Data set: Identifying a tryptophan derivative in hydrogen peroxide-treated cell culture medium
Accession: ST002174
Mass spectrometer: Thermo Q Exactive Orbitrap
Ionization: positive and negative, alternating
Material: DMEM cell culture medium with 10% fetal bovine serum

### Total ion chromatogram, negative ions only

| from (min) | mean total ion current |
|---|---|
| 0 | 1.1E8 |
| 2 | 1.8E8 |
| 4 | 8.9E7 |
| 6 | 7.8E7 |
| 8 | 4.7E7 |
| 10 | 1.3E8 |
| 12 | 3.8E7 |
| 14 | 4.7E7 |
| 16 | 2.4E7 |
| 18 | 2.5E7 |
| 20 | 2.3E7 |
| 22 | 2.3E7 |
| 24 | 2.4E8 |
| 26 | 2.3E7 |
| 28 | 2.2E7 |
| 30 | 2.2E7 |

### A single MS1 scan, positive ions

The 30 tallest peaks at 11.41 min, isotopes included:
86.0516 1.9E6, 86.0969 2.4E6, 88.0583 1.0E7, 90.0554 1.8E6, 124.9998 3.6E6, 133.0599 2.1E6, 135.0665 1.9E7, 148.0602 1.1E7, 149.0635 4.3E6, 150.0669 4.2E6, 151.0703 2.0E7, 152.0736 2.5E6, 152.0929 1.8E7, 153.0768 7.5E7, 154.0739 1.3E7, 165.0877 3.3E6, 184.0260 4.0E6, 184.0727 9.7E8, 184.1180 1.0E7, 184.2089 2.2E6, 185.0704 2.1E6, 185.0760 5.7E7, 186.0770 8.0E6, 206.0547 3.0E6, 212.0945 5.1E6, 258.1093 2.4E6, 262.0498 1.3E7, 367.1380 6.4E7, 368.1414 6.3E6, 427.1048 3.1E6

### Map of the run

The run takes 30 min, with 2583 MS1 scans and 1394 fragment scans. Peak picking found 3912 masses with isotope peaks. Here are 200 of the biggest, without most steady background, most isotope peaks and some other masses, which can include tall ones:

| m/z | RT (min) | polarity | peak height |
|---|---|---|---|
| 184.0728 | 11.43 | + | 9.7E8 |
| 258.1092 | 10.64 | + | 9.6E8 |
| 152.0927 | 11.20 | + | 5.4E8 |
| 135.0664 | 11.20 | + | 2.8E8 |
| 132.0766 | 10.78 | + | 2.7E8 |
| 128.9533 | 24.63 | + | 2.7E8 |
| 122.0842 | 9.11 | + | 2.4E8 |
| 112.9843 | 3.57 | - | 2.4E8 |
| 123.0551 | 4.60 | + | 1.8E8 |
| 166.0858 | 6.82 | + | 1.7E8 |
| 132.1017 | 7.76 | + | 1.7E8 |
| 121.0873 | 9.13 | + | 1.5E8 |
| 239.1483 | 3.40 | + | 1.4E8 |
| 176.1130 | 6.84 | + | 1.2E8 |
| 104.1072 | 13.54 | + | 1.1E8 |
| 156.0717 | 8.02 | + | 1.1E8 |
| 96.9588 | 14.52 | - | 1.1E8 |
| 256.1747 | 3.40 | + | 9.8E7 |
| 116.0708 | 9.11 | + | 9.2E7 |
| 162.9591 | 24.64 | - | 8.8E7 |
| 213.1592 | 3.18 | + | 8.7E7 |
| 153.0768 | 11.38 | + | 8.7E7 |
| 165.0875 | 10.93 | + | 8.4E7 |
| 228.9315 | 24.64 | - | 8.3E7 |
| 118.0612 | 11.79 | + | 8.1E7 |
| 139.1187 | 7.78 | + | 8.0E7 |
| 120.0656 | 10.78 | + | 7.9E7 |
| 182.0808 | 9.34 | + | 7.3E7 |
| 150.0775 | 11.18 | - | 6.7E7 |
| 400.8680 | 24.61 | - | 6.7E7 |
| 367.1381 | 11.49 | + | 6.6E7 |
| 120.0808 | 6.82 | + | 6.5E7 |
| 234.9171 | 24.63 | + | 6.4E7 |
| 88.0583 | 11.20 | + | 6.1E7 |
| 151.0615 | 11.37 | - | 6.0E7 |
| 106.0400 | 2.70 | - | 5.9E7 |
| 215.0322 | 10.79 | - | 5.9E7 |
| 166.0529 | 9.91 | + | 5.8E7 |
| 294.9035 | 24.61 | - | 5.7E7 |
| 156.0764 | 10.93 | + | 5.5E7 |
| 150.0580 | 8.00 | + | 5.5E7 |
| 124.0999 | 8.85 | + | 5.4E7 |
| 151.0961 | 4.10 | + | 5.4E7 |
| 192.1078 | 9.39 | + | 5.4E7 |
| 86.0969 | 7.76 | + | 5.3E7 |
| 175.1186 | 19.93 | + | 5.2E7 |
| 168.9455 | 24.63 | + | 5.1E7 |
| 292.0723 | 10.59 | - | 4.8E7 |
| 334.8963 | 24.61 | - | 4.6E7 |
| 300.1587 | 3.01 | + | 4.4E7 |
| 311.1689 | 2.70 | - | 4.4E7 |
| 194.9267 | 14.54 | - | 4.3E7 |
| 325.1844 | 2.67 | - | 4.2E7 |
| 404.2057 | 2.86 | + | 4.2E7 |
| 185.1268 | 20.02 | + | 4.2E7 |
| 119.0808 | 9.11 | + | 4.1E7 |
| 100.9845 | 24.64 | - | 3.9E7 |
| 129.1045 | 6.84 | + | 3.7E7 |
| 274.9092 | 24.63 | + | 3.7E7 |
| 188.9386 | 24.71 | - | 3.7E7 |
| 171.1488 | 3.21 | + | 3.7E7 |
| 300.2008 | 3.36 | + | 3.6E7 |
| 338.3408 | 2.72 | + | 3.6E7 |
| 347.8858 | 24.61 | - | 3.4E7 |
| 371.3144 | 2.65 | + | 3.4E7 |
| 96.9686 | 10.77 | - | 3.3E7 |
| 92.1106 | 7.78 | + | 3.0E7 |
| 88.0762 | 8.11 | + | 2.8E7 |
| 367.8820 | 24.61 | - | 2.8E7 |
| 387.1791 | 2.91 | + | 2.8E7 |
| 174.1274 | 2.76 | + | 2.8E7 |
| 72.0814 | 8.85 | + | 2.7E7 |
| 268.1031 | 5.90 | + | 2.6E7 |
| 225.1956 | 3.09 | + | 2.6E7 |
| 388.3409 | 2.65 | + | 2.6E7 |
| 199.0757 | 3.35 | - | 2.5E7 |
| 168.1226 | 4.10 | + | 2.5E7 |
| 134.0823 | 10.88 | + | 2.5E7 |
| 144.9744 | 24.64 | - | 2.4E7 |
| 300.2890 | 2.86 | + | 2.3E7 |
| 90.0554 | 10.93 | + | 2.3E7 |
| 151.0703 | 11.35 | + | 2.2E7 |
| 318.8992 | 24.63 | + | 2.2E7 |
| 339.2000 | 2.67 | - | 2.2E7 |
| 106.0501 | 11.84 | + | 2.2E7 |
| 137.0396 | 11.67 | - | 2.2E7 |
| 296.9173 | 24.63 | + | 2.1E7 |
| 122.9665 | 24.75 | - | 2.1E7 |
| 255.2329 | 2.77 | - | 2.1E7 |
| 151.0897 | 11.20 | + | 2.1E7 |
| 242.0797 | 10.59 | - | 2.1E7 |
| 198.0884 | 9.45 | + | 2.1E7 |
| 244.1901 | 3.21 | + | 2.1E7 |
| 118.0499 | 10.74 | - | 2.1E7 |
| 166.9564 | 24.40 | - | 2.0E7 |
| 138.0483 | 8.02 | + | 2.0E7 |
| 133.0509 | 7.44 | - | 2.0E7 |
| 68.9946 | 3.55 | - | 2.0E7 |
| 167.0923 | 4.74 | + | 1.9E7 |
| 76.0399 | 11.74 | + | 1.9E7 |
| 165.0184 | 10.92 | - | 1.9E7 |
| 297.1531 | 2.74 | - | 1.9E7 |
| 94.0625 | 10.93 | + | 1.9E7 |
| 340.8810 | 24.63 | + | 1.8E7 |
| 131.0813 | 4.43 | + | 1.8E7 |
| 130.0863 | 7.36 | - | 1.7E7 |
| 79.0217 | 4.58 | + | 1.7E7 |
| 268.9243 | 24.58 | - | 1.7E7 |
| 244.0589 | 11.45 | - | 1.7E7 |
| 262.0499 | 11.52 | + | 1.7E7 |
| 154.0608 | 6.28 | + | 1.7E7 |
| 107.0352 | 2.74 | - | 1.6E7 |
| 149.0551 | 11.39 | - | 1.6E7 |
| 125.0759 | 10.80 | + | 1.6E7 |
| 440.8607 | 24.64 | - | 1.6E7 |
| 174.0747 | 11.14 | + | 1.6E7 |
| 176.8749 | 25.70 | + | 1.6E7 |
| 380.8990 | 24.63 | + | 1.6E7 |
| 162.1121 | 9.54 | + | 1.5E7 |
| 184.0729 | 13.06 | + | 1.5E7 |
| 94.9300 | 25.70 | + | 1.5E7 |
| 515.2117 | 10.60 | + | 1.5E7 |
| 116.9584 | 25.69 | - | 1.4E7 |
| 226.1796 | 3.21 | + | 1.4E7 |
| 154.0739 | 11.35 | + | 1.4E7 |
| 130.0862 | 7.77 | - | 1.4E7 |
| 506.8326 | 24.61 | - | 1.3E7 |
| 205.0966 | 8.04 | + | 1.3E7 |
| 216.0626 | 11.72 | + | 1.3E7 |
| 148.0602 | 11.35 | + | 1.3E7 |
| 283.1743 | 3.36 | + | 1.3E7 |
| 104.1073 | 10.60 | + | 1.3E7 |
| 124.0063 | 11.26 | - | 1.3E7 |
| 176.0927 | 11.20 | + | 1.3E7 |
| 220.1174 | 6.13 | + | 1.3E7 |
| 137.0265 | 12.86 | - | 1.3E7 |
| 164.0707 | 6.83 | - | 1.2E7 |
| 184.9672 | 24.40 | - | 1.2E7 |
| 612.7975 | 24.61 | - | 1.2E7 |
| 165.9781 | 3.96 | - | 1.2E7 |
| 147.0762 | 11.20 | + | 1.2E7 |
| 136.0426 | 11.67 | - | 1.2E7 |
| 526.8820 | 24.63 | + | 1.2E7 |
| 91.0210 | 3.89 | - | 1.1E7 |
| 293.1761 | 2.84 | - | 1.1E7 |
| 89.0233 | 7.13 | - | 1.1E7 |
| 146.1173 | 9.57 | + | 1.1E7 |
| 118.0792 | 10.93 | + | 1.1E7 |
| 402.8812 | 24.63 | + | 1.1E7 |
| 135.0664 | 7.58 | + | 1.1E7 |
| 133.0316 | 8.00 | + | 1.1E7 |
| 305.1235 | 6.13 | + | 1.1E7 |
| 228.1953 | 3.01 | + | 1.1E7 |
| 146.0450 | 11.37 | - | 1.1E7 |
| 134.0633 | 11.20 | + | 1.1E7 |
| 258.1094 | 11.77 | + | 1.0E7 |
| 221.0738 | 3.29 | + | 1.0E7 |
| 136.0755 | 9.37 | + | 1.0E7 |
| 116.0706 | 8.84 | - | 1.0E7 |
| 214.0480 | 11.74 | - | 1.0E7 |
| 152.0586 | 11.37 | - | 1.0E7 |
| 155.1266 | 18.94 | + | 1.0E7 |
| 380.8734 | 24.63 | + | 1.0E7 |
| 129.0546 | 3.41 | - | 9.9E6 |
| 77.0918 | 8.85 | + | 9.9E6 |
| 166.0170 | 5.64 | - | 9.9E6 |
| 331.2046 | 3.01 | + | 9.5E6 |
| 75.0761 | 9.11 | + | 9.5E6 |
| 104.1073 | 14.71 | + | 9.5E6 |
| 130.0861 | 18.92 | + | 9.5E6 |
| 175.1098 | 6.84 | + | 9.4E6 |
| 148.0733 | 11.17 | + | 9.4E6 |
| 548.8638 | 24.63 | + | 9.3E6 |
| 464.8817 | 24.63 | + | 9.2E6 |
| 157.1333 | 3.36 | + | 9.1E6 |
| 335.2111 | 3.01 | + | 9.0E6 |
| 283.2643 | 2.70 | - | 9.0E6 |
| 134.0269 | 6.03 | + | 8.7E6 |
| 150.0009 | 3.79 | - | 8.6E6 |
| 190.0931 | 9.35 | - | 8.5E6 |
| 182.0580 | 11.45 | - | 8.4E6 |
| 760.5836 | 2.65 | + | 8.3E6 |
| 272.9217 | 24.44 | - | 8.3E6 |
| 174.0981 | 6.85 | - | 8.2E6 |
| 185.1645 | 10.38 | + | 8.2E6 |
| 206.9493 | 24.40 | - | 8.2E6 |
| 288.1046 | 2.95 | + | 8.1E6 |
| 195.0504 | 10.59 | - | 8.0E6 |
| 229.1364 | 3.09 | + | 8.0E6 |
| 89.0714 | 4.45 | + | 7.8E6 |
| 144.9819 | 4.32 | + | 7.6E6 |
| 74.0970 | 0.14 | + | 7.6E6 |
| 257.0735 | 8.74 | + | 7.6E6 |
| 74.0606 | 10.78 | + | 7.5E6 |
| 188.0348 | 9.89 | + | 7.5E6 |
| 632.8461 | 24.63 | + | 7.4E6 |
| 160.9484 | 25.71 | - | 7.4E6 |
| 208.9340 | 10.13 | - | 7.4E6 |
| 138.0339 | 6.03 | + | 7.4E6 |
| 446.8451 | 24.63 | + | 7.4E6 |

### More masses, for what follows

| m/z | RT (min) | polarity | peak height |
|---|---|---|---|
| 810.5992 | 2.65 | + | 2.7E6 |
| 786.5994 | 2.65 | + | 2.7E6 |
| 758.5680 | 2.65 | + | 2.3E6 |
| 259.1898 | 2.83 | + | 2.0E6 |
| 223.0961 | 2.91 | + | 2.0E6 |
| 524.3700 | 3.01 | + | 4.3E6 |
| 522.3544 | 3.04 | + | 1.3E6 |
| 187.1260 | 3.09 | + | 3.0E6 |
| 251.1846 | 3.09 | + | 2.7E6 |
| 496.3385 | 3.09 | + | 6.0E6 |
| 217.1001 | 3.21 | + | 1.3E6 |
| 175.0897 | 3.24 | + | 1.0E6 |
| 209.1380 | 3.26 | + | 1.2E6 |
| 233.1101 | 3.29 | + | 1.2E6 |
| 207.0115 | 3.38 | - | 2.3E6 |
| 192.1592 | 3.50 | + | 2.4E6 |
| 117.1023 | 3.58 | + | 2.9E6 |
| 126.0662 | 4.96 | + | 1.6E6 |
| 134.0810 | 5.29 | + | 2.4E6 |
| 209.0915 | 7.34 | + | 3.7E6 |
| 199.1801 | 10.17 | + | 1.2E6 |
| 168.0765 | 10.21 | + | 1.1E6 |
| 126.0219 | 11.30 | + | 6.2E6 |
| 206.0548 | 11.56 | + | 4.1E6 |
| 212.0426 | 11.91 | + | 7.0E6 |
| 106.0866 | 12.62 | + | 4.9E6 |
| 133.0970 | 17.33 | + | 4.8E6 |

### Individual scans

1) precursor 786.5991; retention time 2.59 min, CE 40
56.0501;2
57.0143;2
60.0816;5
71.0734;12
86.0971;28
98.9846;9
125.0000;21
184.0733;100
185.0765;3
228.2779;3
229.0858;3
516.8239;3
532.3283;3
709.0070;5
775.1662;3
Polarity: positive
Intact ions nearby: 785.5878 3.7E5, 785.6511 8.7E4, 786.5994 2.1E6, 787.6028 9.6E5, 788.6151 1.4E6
PC 36:2, C44H84NO8P, [M+H]+; phosphatidylcholine by its class-specific fragments.
Annotated peaks: 184.0733 C5H15NO4P+; 125.0000 C2H6O4P+; 98.9846 H4O4P+; 86.0971 C5H12N+; 60.0816 C3H10N+

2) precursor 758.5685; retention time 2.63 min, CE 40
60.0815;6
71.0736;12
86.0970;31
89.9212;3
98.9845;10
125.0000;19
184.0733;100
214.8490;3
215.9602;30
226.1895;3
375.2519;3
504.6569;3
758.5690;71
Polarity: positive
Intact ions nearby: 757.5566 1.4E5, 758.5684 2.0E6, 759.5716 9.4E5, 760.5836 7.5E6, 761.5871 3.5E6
Fragments are those of a phosphatidylcholine. Mass fits PC 34:2, C42H80NO8P, as [M+H]+.
Annotated peaks: 758.5690 C42H81NO8P+ precursor; 184.0733 C5H15NO4P+; 125.0000 C2H6O4P+; 98.9845 H4O4P+; 86.0970 C5H12N+; 60.0815 C3H10N+

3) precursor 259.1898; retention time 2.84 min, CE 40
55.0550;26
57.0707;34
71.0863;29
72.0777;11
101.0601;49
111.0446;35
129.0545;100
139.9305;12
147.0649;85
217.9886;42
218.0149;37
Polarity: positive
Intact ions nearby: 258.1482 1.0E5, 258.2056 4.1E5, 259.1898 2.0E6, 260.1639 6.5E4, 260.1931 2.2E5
[M+H]+ of C14H26O4; probably Mono(2-ethylhexyl) adipate, CCCCC(CC)COC(=O)CCCCC(=O)O or a near isomer. Estimated probability 0.80.
Annotated peaks: 147.0649 C6H11O4+; 129.0545 C6H9O3+; 111.0446 C6H7O2+; 101.0601 C5H9O2+; 71.0863 C5H11+; 57.0707 C4H9+; 55.0550 C4H7+
Structure candidates for C14H26O4 [M+H]+, most likely first: Mono(2-ethylhexyl) adipate, CCCCC(CC)COC(=O)CCCCC(=O)O: 39%; Diisobutyl adipate, CC(C)COC(=O)CCCCC(=O)OCC(C)C: 4%; not listed: 57%

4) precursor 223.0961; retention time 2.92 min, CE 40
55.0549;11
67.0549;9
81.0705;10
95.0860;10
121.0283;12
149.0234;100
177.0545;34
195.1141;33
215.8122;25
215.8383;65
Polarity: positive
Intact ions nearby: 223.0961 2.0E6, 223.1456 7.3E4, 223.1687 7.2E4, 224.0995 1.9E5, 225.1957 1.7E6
[M+H]+ of C12H14O4; best candidate, uncertain: Diethyl phthalate, CCOC(=O)c1ccccc1C(=O)OCC. Estimated probability 0.55.
Annotated peaks: 177.0545 C10H9O3+; 149.0234 C8H5O3+; 121.0283 C7H5O2+; 95.0860 C7H11+; 81.0705 C6H9+; 67.0549 C5H7+; 55.0549 C4H7+
Structure candidates for C12H14O4 [M+H]+, most likely first: Diethyl phthalate, CCOC(=O)c1ccccc1C(=O)OCC: 55%; not listed: 45%

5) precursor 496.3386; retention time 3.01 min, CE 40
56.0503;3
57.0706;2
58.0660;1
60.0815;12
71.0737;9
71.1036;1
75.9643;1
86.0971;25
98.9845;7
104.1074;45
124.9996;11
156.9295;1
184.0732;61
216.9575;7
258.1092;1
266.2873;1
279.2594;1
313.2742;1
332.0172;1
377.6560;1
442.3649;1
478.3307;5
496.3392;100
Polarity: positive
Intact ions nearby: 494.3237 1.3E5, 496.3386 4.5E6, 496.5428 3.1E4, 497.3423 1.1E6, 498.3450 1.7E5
Lipid: LPC 16:0 (C24H50NO7P, [M+H]+). Branching and the place of the chain on the backbone are not determined.
Annotated peaks: 496.3392 C24H51NO7P+ precursor; 478.3307 C24H49NO6P+; 184.0732 C5H15NO4P+; 124.9996 C2H6O4P+; 104.1074 C5H14NO+; 98.9845 H4O4P+; 86.0971 C5H12N+; 60.0815 C3H10N+; 56.0503 C3H6N+

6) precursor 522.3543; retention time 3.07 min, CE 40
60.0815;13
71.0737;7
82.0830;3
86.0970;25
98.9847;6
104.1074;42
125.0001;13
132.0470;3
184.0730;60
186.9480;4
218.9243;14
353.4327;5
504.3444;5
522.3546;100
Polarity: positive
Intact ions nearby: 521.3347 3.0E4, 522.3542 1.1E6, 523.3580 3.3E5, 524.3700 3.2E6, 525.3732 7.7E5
lysophosphatidylcholine; LPC 18:1; C26H52NO7P; [M+H]+. The chain is known only by its carbons and double bonds.
Annotated peaks: 522.3546 C26H53NO7P+ precursor; 125.0001 C2H6O4P+; 104.1074 C5H14NO+; 98.9847 H4O4P+; 86.0970 C5H12N+; 60.0815 C3H10N+

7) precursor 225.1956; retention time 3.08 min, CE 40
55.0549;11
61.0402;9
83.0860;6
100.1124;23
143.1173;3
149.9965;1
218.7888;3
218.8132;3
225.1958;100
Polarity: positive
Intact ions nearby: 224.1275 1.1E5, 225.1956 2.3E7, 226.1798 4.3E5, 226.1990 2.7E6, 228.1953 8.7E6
C13H24N2O, seen as [M+H]+. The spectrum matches Dicyclohexylurea, O=C(NC1CCCCC1)NC1CCCCC1 (MSI level 2).
Annotated peaks: 225.1958 C13H25N2O+ precursor; 100.1124 C6H14N+ (piece *NC1CCCCC1); 83.0860 C6H11+ (piece *C1CCCCC1); 55.0549 C4H7+

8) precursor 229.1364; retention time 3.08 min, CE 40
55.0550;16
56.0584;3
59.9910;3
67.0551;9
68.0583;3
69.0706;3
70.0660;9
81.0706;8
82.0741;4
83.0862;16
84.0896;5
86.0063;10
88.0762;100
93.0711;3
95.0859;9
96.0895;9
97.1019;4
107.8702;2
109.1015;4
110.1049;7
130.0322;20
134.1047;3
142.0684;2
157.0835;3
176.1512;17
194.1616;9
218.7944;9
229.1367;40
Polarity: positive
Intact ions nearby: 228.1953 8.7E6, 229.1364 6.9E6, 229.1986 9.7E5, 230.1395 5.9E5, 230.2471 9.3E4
[M+H]+ of C11H20N2OS; best candidate, uncertain: N-cyclohexylmorpholine-4-carbothioamide, S=C(NC1CCCCC1)N1CCOCC1. Estimated probability 0.66. Class: Oxazinanes.
Annotated peaks: 229.1367 C11H21N2OS+ precursor; 130.0322 C5H8NOS+; 109.1015 C8H13+; 95.0859 C7H11+; 88.0762 C4H10NO+; 86.0063 C3H4NS+; 83.0862 C6H11+; 81.0706 C6H9+; 70.0660 C4H8N+; 67.0551 C5H7+; 55.0550 C4H7+
Structure candidates for C11H20N2OS [M+H]+, most likely first: N-cyclohexylmorpholine-4-carbothioamide, S=C(NC1CCCCC1)N1CCOCC1: 66%; not listed: 34%

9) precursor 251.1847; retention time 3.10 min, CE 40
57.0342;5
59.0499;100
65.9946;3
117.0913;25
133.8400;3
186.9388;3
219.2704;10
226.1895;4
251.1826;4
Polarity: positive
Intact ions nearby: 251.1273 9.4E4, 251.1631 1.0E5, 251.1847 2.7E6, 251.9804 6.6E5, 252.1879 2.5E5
[M+H]+ of C12H26O5; best candidate, uncertain: Tetrapropylene glycol, CC(O)COC(C)COC(C)COC(C)CO. Estimated probability 0.52. Class: Organooxygen compounds.
Annotated peaks: 117.0913 C6H13O2+; 59.0499 C3H7O+; 57.0342 C3H5O+
Structure candidates for C12H26O5 [M+H]+, most likely first: Tetrapropylene glycol, CC(O)COC(C)COC(C)COC(C)CO: 52%; CC(O)COCC(C)OC(C)COCC(C)O: 7%; 1-[2-[2-(2-hydroxypropoxy)propoxy]propoxy]propan-2-ol, CC(O)COCC(C)OCC(C)OCC(C)O: 6%; 3-[3-[3-(3-hydroxypropoxy)propoxy]propoxy]propan-1-ol, OCCCOCCCOCCCOCCCO: 4%; not listed: 31%

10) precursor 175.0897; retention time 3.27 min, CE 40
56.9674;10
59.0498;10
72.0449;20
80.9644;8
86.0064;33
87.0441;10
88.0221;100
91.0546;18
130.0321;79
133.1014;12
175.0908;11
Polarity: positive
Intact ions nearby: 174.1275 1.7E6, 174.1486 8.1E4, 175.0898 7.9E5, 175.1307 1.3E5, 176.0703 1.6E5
[M+H]+ of C7H14N2OS; best candidate, uncertain: N,N-dimethylmorpholine-4-carbothioamide, CN(C)C(=S)N1CCOCC1. Estimated probability 0.55.
Annotated peaks: 175.0908 C7H15N2OS+ precursor; 130.0321 C5H8NOS+; 91.0546 C7H7+; 88.0221 C3H6NS+; 86.0064 C3H4NS+; 72.0449 C3H6NO+; 59.0498 C3H7O+
Structure candidates for C7H14N2OS [M+H]+, most likely first: N,N-dimethylmorpholine-4-carbothioamide, CN(C)C(=S)N1CCOCC1: 55%; not listed: 45%

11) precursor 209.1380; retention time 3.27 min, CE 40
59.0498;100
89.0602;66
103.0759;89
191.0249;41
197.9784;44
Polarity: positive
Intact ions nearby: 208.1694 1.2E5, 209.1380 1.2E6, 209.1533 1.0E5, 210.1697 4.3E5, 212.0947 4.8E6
[M+H]+ of C9H20O5, probably COCCOCCOCCOCCO. Estimated probability 0.74. Class: Organooxygen compounds.
Annotated peaks: 103.0759 C5H11O2+ (piece *CCOCCOC); 89.0602 C4H9O2+; 59.0498 C3H7O+
Structure candidates for C9H20O5 [M+H]+, most likely first: COCCOCCOCCOCCO: 74%; not listed: 26%

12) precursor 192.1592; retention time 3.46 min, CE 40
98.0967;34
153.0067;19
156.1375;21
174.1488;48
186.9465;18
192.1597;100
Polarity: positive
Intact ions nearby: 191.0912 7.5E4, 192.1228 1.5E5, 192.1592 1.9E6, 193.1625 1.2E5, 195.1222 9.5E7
[M+H]+ of C9H21NO3; best candidate, uncertain: Triisopropanolamine, CC(O)CN(CC(C)O)CC(C)O. Estimated probability 0.58.
Annotated peaks: 192.1597 C9H22NO3+ precursor; 174.1488 C9H20NO2+; 98.0967 C6H12N+
Structure candidates for C9H21NO3 [M+H]+, most likely first: Triisopropanolamine, CC(O)CN(CC(C)O)CC(C)O: 58%; not listed: 42%

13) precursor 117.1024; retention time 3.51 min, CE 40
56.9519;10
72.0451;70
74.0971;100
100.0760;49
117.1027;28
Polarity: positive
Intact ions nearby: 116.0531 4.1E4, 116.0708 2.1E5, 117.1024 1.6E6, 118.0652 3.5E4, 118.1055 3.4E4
[M+H]+ of C5H12N2O, probably 1,1-diethylurea, CCN(CC)C(N)=O. Estimated probability 0.75. Class: Organic carbonic acids and derivatives.
Annotated peaks: 117.1027 C5H13N2O+ precursor; 100.0760 C5H10NO+; 74.0971 C4H12N+; 72.0451 C3H6NO+
Structure candidates for C5H12N2O [M+H]+, most likely first: 1,1-diethylurea, CCN(CC)C(N)=O: 75%; not listed: 25%

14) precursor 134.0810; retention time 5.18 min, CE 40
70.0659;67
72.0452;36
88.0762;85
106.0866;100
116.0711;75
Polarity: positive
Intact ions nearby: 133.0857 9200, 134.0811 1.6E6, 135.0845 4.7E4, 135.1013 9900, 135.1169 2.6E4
C5H11NO3, seen as [M+H]+. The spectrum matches N,N-Bis(2-hydroxyethyl)formamide, O=CN(CCO)CCO (MSI level 2).
Annotated peaks: 116.0711 C5H10NO2+; 106.0866 C4H12NO2+; 88.0762 C4H10NO+; 72.0452 C3H6NO+; 70.0659 C4H8N+

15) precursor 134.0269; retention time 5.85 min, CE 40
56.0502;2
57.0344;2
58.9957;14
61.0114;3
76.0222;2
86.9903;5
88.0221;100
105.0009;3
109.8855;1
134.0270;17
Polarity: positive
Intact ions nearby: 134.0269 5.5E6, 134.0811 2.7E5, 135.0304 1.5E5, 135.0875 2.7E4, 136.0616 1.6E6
[M+H]+, C4H7NO2S, O=C(O)C1CSCN1, Thiazolidine-4-carboxylic acid [level 2].
Annotated peaks: 134.0270 C4H8NO2S+ precursor; 105.0009 C3H5O2S+; 88.0221 C3H6NS+; 86.9903 C3H3OS+; 76.0222 C2H6NS+; 61.0114 C2H5S+; 58.9957 C2H3S+

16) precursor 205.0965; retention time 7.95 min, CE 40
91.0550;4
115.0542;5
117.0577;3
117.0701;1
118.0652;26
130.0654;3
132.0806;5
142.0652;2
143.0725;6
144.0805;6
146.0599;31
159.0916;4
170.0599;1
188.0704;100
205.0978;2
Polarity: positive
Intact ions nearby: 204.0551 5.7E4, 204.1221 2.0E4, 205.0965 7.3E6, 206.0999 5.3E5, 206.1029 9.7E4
[M+H]+ of C11H12N2O2, probably Tryptophan, NC(Cc1c[nH]c2ccccc12)C(=O)O. Estimated probability 0.82. Class: Indoles and derivatives.
Annotated peaks: 205.0978 C11H13N2O2+ precursor; 188.0704 C11H10NO2+; 159.0916 C10H11N2+ tryptophan immonium; 146.0599 C9H8NO+; 144.0805 C10H10N+; 132.0806 C9H10N+ (piece *Cc1c[nH]c2ccccc12); 118.0652 C8H8N+ (piece *c1c[nH]c2ccccc12); 115.0542 C9H7+
Structure candidates for C11H12N2O2 [M+H]+, most likely first: Tryptophan, NC(Cc1c[nH]c2ccccc12)C(=O)O: 82%; not listed: 18%

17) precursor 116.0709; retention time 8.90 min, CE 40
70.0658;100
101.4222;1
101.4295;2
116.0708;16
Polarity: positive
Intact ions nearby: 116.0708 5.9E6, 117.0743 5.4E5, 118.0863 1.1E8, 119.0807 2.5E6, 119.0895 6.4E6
[M+H]+ of C5H9NO2; best candidate, uncertain: Proline, O=C(O)C1CCCN1. This scan alone may not settle the call. Estimated probability 0.68.
Annotated peaks: 116.0708 C5H10NO2+ precursor; 70.0658 C4H8N+
Structure candidates for C5H9NO2 [M+H]+, most likely first: Proline, O=C(O)C1CCCN1: 68%; Allylglycine, C=CCC(N)C(=O)O: 4%; not listed: 28%

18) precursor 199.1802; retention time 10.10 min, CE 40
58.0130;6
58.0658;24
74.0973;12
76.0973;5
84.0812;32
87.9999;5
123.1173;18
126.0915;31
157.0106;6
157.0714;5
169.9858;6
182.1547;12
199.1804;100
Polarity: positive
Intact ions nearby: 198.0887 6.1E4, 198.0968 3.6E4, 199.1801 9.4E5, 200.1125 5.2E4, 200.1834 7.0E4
[M+H]+ of C11H22N2O, probably N-(2,2,6,6-tetramethylpiperidin-4-yl)acetamide, CC(=O)NC1CC(C)(C)NC(C)(C)C1. Estimated probability 0.73.
Annotated peaks: 199.1804 C11H23N2O+ precursor; 182.1547 C11H20NO+; 126.0915 C7H12NO+; 123.1173 C9H15+; 84.0812 C5H10N+ tetrahydropyridinium (piperidine type); 74.0973 C4H12N+; 58.0658 C3H8N+
Structure candidates for C11H22N2O [M+H]+, most likely first: N-(2,2,6,6-tetramethylpiperidin-4-yl)acetamide, CC(=O)NC1CC(C)(C)NC(C)(C)C1: 73%; not listed: 27%

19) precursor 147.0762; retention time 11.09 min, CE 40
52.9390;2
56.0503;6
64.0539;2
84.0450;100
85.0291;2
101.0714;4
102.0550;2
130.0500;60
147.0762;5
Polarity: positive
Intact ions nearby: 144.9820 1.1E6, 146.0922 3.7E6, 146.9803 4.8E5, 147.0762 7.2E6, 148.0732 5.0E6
Neutral formula C5H10N2O3 ([M+H]+); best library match Glutamine, SMILES C(N)(CCC(=N)O)C(=O)O. Stereochemistry is not determined.
Annotated peaks: 147.0762 C5H11N2O3+ precursor; 130.0500 C5H8NO3+; 102.0550 C4H8NO2+; 101.0714 C4H9N2O+; 85.0291 C4H5O2+; 84.0450 C4H6NO+; 56.0503 C3H6N+

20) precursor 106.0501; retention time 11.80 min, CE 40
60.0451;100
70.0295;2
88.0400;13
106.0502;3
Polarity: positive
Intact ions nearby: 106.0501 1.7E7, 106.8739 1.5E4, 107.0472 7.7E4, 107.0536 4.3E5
Best structure, with high confidence: SERINE, NC(CO)C(=O)O (C3H7NO3, [M+H]+). Estimated probability 0.92. Class: Carboxylic acids and derivatives.
Annotated peaks: 106.0502 C3H8NO3+ precursor; 88.0400 C3H6NO2+; 60.0451 C2H6NO+
Structure candidates for C3H7NO3 [M+H]+, most likely first: SERINE, NC(CO)C(=O)O: 92%; not listed: 8%

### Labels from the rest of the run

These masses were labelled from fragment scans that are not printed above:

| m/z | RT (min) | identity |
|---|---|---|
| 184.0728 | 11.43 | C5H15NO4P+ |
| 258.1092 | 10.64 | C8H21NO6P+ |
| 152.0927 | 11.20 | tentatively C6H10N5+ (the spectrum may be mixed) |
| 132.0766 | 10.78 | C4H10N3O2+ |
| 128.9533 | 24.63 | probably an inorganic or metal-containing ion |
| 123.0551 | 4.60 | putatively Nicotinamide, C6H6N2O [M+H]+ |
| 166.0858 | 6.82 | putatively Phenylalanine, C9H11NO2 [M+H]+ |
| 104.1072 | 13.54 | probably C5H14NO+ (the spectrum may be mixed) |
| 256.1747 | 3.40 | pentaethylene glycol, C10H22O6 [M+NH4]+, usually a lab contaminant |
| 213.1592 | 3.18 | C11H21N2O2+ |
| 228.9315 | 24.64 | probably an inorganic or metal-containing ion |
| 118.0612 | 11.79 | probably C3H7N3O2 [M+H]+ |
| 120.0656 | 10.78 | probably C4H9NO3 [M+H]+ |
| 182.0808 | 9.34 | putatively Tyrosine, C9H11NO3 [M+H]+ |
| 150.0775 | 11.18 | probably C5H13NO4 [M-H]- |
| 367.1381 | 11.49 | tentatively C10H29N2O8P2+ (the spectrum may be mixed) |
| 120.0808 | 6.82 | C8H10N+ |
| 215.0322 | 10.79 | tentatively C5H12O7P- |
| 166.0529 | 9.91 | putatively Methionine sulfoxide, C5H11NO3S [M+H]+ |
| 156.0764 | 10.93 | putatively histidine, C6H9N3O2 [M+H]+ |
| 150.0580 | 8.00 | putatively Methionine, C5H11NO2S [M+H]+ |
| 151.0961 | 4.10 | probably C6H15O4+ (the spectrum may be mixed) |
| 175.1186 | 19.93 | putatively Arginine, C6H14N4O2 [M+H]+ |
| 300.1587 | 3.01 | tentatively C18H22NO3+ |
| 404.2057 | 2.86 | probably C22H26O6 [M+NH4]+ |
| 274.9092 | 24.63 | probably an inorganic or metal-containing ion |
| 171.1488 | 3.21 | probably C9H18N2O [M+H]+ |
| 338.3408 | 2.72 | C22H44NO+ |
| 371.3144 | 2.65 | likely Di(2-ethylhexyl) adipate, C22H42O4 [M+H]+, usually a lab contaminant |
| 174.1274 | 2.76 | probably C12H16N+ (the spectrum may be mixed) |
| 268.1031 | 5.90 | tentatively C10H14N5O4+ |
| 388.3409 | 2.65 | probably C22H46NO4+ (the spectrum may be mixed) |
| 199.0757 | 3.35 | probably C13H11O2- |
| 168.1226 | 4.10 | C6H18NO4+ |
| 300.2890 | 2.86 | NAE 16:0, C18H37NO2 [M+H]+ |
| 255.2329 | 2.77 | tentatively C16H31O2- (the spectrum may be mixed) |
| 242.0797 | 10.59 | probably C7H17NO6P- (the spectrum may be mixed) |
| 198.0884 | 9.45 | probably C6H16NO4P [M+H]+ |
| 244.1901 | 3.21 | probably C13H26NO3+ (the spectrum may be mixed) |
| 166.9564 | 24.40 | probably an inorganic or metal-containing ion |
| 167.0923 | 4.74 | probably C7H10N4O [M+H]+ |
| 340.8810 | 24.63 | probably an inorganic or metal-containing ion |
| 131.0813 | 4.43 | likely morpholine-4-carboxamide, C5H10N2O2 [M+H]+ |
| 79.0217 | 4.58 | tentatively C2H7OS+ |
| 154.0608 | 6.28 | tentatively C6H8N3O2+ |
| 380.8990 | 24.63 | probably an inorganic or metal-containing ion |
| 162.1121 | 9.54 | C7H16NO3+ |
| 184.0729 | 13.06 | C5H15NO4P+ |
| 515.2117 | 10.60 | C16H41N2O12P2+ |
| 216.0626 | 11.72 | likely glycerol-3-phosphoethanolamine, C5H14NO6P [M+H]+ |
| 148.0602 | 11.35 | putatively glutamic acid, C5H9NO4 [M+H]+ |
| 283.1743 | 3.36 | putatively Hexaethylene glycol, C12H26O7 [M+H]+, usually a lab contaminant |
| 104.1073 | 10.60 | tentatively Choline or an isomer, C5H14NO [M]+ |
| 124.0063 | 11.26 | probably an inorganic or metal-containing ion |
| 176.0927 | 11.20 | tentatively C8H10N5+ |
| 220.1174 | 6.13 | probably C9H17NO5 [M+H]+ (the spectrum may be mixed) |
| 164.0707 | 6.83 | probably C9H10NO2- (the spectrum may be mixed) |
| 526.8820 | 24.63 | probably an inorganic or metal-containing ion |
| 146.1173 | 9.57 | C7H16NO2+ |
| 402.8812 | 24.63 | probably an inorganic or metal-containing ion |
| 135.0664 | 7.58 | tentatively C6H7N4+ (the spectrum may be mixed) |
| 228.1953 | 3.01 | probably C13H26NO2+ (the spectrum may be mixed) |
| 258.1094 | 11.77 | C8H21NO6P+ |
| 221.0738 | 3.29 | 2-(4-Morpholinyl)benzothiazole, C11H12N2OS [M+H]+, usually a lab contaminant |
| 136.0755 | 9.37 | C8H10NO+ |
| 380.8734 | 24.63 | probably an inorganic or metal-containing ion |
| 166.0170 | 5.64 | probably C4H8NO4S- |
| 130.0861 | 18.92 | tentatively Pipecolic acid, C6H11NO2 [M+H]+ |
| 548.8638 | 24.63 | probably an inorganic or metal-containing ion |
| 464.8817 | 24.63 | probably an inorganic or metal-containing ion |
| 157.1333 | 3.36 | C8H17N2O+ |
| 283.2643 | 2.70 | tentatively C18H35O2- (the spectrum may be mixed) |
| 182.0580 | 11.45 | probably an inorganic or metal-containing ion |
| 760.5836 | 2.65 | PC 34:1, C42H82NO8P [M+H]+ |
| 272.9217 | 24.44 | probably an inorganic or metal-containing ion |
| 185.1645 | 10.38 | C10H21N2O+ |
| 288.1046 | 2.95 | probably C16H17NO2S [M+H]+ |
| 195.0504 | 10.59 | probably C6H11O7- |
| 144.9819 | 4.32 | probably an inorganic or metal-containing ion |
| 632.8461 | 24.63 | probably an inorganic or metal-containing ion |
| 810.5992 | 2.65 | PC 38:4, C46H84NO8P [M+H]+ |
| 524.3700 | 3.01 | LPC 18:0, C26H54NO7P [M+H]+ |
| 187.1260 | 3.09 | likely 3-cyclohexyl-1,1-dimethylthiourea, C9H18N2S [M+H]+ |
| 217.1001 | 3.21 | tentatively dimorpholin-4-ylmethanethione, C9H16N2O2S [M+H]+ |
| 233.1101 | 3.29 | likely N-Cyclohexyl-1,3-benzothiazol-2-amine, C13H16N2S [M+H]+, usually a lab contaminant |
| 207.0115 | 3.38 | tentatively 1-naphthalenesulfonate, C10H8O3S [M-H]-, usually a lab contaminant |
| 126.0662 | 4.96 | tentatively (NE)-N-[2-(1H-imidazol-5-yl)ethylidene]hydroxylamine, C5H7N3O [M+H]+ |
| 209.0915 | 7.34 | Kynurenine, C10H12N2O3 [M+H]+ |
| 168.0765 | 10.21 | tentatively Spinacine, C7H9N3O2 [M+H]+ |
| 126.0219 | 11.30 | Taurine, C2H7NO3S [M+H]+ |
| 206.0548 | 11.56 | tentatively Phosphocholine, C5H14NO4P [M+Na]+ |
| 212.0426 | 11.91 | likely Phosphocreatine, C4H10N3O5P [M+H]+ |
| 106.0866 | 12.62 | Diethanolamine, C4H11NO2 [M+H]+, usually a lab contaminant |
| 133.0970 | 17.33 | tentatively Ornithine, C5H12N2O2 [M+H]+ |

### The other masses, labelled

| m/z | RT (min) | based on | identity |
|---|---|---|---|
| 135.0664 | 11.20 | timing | probably [M+H-NH3]+ of the molecule that gives 152.0927 (tentatively C6H9N5) |
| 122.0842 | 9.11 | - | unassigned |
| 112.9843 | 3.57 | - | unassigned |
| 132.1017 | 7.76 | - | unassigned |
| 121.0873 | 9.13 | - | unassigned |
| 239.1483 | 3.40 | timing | probably [M+H]+ of the molecule that gives 256.1747 (pentaethylene glycol), usually a lab contaminant |
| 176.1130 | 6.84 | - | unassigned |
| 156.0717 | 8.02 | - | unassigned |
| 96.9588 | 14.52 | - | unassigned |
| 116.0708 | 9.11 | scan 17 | tentatively Proline, C5H9NO2 [M+H]+ |
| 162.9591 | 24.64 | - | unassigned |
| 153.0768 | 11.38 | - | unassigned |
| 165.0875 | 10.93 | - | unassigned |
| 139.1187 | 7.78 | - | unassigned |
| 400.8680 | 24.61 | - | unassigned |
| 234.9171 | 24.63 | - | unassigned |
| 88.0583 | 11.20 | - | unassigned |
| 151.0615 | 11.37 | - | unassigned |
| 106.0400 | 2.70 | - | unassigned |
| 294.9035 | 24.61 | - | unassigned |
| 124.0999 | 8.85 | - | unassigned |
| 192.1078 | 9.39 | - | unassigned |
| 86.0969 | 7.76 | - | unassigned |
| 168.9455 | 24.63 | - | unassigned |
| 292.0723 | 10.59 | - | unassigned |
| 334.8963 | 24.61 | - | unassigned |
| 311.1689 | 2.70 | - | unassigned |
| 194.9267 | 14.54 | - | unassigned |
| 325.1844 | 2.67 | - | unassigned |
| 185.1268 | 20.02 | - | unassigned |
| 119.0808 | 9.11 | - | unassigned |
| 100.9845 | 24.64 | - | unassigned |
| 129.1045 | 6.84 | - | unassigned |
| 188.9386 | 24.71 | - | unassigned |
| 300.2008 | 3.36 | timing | probably [M+NH4]+ of the molecule that gives 283.1743 (putatively Hexaethylene glycol), usually a lab contaminant |
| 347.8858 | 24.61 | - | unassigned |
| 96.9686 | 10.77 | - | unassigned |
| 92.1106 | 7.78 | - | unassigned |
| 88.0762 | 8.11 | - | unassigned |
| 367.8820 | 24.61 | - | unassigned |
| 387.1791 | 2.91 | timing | probably [M+H]+ of the molecule that gives 404.2057 (C22H26O6) |
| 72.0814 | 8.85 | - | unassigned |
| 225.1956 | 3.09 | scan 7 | putatively Dicyclohexylurea, C13H24N2O [M+H]+, usually a lab contaminant |
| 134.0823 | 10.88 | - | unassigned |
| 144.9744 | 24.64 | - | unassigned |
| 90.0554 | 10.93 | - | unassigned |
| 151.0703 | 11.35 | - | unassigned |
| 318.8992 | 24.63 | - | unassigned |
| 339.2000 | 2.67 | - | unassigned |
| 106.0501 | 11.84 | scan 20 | SERINE, C3H7NO3 [M+H]+ |
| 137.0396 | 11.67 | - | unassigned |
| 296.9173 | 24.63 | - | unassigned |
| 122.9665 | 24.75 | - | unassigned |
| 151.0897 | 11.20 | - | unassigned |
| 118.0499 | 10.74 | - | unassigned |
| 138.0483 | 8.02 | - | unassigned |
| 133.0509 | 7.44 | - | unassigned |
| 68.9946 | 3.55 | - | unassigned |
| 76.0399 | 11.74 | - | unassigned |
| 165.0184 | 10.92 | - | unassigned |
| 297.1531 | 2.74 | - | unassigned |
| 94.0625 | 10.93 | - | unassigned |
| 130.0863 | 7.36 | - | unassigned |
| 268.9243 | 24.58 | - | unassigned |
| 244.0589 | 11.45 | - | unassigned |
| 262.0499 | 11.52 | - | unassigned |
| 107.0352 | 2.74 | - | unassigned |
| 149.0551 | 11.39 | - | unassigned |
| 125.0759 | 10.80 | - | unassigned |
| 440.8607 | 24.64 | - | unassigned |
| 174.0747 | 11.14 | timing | probably [M+Na]+ of the molecule that gives 152.0927 (tentatively C6H9N5) |
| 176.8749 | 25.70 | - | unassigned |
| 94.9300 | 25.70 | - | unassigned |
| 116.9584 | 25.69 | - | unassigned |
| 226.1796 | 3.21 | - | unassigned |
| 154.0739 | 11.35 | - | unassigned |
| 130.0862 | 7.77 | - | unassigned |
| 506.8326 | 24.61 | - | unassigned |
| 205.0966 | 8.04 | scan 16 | likely Tryptophan, C11H12N2O2 [M+H]+ |
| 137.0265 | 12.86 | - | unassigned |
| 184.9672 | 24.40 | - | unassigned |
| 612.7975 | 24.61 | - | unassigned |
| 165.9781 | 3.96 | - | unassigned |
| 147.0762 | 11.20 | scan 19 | putatively Glutamine, C5H10N2O3 [M+H]+ |
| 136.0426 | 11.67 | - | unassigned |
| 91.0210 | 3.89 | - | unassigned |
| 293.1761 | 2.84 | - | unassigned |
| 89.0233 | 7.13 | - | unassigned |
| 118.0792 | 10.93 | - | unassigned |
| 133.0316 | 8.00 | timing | probably [M+H-NH3]+ of the molecule that gives 150.0580 (putatively Methionine) |
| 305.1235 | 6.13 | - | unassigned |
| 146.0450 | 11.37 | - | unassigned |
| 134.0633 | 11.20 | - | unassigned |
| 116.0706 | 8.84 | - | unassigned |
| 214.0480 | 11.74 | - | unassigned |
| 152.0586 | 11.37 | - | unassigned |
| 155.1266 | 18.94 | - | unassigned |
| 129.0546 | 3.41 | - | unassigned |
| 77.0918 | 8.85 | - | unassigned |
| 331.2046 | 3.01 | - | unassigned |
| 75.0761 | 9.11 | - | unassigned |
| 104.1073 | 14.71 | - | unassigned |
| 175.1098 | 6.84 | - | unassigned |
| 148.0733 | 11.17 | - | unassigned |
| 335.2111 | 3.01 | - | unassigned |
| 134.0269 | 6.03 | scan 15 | putatively Thiazolidine-4-carboxylic acid, C4H7NO2S [M+H]+ |
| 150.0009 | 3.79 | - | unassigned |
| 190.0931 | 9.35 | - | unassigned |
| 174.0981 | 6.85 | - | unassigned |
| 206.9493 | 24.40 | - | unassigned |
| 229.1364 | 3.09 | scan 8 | tentatively N-cyclohexylmorpholine-4-carbothioamide, C11H20N2OS [M+H]+, usually a lab contaminant |
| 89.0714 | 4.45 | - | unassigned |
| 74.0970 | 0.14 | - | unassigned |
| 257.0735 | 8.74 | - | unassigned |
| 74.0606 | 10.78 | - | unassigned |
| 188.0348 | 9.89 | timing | probably [M+Na]+ of the molecule that gives 166.0529 (putatively Methionine sulfoxide) |
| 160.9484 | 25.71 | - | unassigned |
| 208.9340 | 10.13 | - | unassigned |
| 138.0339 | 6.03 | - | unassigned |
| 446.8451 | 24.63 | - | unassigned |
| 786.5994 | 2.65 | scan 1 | PC 36:2, C44H84NO8P [M+H]+ |
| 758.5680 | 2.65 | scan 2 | PC 34:2, C42H80NO8P [M+H]+ |
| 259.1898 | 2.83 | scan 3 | likely Mono(2-ethylhexyl) adipate or an isomer, C14H26O4 [M+H]+, usually a lab contaminant |
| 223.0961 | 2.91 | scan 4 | tentatively Diethyl phthalate, C12H14O4 [M+H]+, usually a lab contaminant |
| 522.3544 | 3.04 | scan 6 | LPC 18:1, C26H52NO7P [M+H]+ |
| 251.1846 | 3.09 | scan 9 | tentatively Tetrapropylene glycol, C12H26O5 [M+H]+, usually a lab contaminant |
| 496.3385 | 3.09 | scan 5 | LPC 16:0, C24H50NO7P [M+H]+ |
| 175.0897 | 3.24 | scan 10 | tentatively N,N-dimethylmorpholine-4-carbothioamide, C7H14N2OS [M+H]+ |
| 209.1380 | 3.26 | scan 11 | likely COCCOCCOCCOCCO, C9H20O5 [M+H]+, usually a lab contaminant |
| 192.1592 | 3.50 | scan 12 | tentatively Triisopropanolamine, C9H21NO3 [M+H]+, usually a lab contaminant |
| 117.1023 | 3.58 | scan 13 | likely 1,1-diethylurea, C5H12N2O [M+H]+, usually a lab contaminant |
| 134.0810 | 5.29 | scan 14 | putatively N,N-Bis(2-hydroxyethyl)formamide, C5H11NO3 [M+H]+, usually a lab contaminant |
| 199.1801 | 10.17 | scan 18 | likely N-(2,2,6,6-tetramethylpiperidin-4-yl)acetamide, C11H22N2O [M+H]+, usually a lab contaminant |

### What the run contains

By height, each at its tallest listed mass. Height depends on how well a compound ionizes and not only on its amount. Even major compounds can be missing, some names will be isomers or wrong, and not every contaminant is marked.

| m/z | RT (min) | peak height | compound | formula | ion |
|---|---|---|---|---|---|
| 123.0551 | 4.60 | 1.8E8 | putatively Nicotinamide | C6H6N2O | [M+H]+ |
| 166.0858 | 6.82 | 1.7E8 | putatively Phenylalanine | C9H11NO2 | [M+H]+ |
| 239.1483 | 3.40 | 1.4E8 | pentaethylene glycol, usually a lab contaminant | C10H22O6 | probably [M+H]+ |
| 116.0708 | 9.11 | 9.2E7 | tentatively Proline | C5H9NO2 | [M+H]+ |
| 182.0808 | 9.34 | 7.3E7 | putatively Tyrosine | C9H11NO3 | [M+H]+ |
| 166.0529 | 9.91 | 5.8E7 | putatively Methionine sulfoxide | C5H11NO3S | [M+H]+ |
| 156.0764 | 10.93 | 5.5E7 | putatively histidine | C6H9N3O2 | [M+H]+ |
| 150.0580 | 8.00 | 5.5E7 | putatively Methionine | C5H11NO2S | [M+H]+ |
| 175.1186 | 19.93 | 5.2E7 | putatively Arginine | C6H14N4O2 | [M+H]+ |
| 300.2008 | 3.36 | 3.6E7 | putatively Hexaethylene glycol, usually a lab contaminant | C12H26O7 | probably [M+NH4]+ |
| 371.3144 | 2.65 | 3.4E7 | likely Di(2-ethylhexyl) adipate, usually a lab contaminant | C22H42O4 | [M+H]+ |
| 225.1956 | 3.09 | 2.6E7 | putatively Dicyclohexylurea, usually a lab contaminant | C13H24N2O | [M+H]+ |
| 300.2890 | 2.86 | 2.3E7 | NAE 16:0 | C18H37NO2 | [M+H]+ |
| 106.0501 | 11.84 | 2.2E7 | SERINE | C3H7NO3 | [M+H]+ |
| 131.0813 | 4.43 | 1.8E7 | likely morpholine-4-carboxamide | C5H10N2O2 | [M+H]+ |
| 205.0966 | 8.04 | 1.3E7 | likely Tryptophan | C11H12N2O2 | [M+H]+ |
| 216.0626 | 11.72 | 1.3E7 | likely glycerol-3-phosphoethanolamine | C5H14NO6P | [M+H]+ |
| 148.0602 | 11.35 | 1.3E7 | putatively glutamic acid | C5H9NO4 | [M+H]+ |
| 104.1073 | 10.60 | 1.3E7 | tentatively Choline or an isomer | C5H14NO | [M]+ |
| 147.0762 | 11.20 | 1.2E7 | putatively Glutamine | C5H10N2O3 | [M+H]+ |
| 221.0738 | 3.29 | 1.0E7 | 2-(4-Morpholinyl)benzothiazole, usually a lab contaminant | C11H12N2OS | [M+H]+ |
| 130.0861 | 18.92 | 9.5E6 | tentatively Pipecolic acid | C6H11NO2 | [M+H]+ |
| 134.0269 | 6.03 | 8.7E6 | putatively Thiazolidine-4-carboxylic acid | C4H7NO2S | [M+H]+ |
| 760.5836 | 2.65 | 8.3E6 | PC 34:1 | C42H82NO8P | [M+H]+ |
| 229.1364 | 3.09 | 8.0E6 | tentatively N-cyclohexylmorpholine-4-carbothioamide, usually a lab contaminant | C11H20N2OS | [M+H]+ |
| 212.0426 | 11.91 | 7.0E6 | likely Phosphocreatine | C4H10N3O5P | [M+H]+ |
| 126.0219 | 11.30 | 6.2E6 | Taurine | C2H7NO3S | [M+H]+ |
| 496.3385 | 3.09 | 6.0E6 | LPC 16:0 | C24H50NO7P | [M+H]+ |
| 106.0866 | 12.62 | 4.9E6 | Diethanolamine, usually a lab contaminant | C4H11NO2 | [M+H]+ |
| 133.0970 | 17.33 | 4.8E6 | tentatively Ornithine | C5H12N2O2 | [M+H]+ |
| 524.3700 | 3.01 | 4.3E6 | LPC 18:0 | C26H54NO7P | [M+H]+ |
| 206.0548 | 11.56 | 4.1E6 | tentatively Phosphocholine | C5H14NO4P | [M+Na]+ |
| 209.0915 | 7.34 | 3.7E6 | Kynurenine | C10H12N2O3 | [M+H]+ |
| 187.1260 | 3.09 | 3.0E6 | likely 3-cyclohexyl-1,1-dimethylthiourea | C9H18N2S | [M+H]+ |
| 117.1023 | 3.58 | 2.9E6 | likely 1,1-diethylurea, usually a lab contaminant | C5H12N2O | [M+H]+ |
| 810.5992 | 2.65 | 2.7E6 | PC 38:4 | C46H84NO8P | [M+H]+ |
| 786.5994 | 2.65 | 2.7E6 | PC 36:2 | C44H84NO8P | [M+H]+ |
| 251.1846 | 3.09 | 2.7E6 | tentatively Tetrapropylene glycol, usually a lab contaminant | C12H26O5 | [M+H]+ |
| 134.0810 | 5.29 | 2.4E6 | putatively N,N-Bis(2-hydroxyethyl)formamide, usually a lab contaminant | C5H11NO3 | [M+H]+ |
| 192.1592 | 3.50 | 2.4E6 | tentatively Triisopropanolamine, usually a lab contaminant | C9H21NO3 | [M+H]+ |
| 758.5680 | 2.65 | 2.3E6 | PC 34:2 | C42H80NO8P | [M+H]+ |
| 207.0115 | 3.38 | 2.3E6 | tentatively 1-naphthalenesulfonate, usually a lab contaminant | C10H8O3S | [M-H]- |
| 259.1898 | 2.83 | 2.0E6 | likely Mono(2-ethylhexyl) adipate or an isomer, usually a lab contaminant | C14H26O4 | [M+H]+ |
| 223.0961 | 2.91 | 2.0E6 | tentatively Diethyl phthalate, usually a lab contaminant | C12H14O4 | [M+H]+ |
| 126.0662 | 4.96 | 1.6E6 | tentatively (NE)-N-[2-(1H-imidazol-5-yl)ethylidene]hydroxylamine | C5H7N3O | [M+H]+ |
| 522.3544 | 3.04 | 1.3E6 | LPC 18:1 | C26H52NO7P | [M+H]+ |
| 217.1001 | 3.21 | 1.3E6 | tentatively dimorpholin-4-ylmethanethione | C9H16N2O2S | [M+H]+ |
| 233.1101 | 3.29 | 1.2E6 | likely N-Cyclohexyl-1,3-benzothiazol-2-amine, usually a lab contaminant | C13H16N2S | [M+H]+ |
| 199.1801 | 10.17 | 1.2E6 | likely N-(2,2,6,6-tetramethylpiperidin-4-yl)acetamide, usually a lab contaminant | C11H22N2O | [M+H]+ |
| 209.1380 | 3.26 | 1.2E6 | likely COCCOCCOCCOCCO, usually a lab contaminant | C9H20O5 | [M+H]+ |
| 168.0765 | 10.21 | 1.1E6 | tentatively Spinacine | C7H9N3O2 | [M+H]+ |
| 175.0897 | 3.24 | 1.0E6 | tentatively N,N-dimethylmorpholine-4-carbothioamide | C7H14N2OS | [M+H]+ |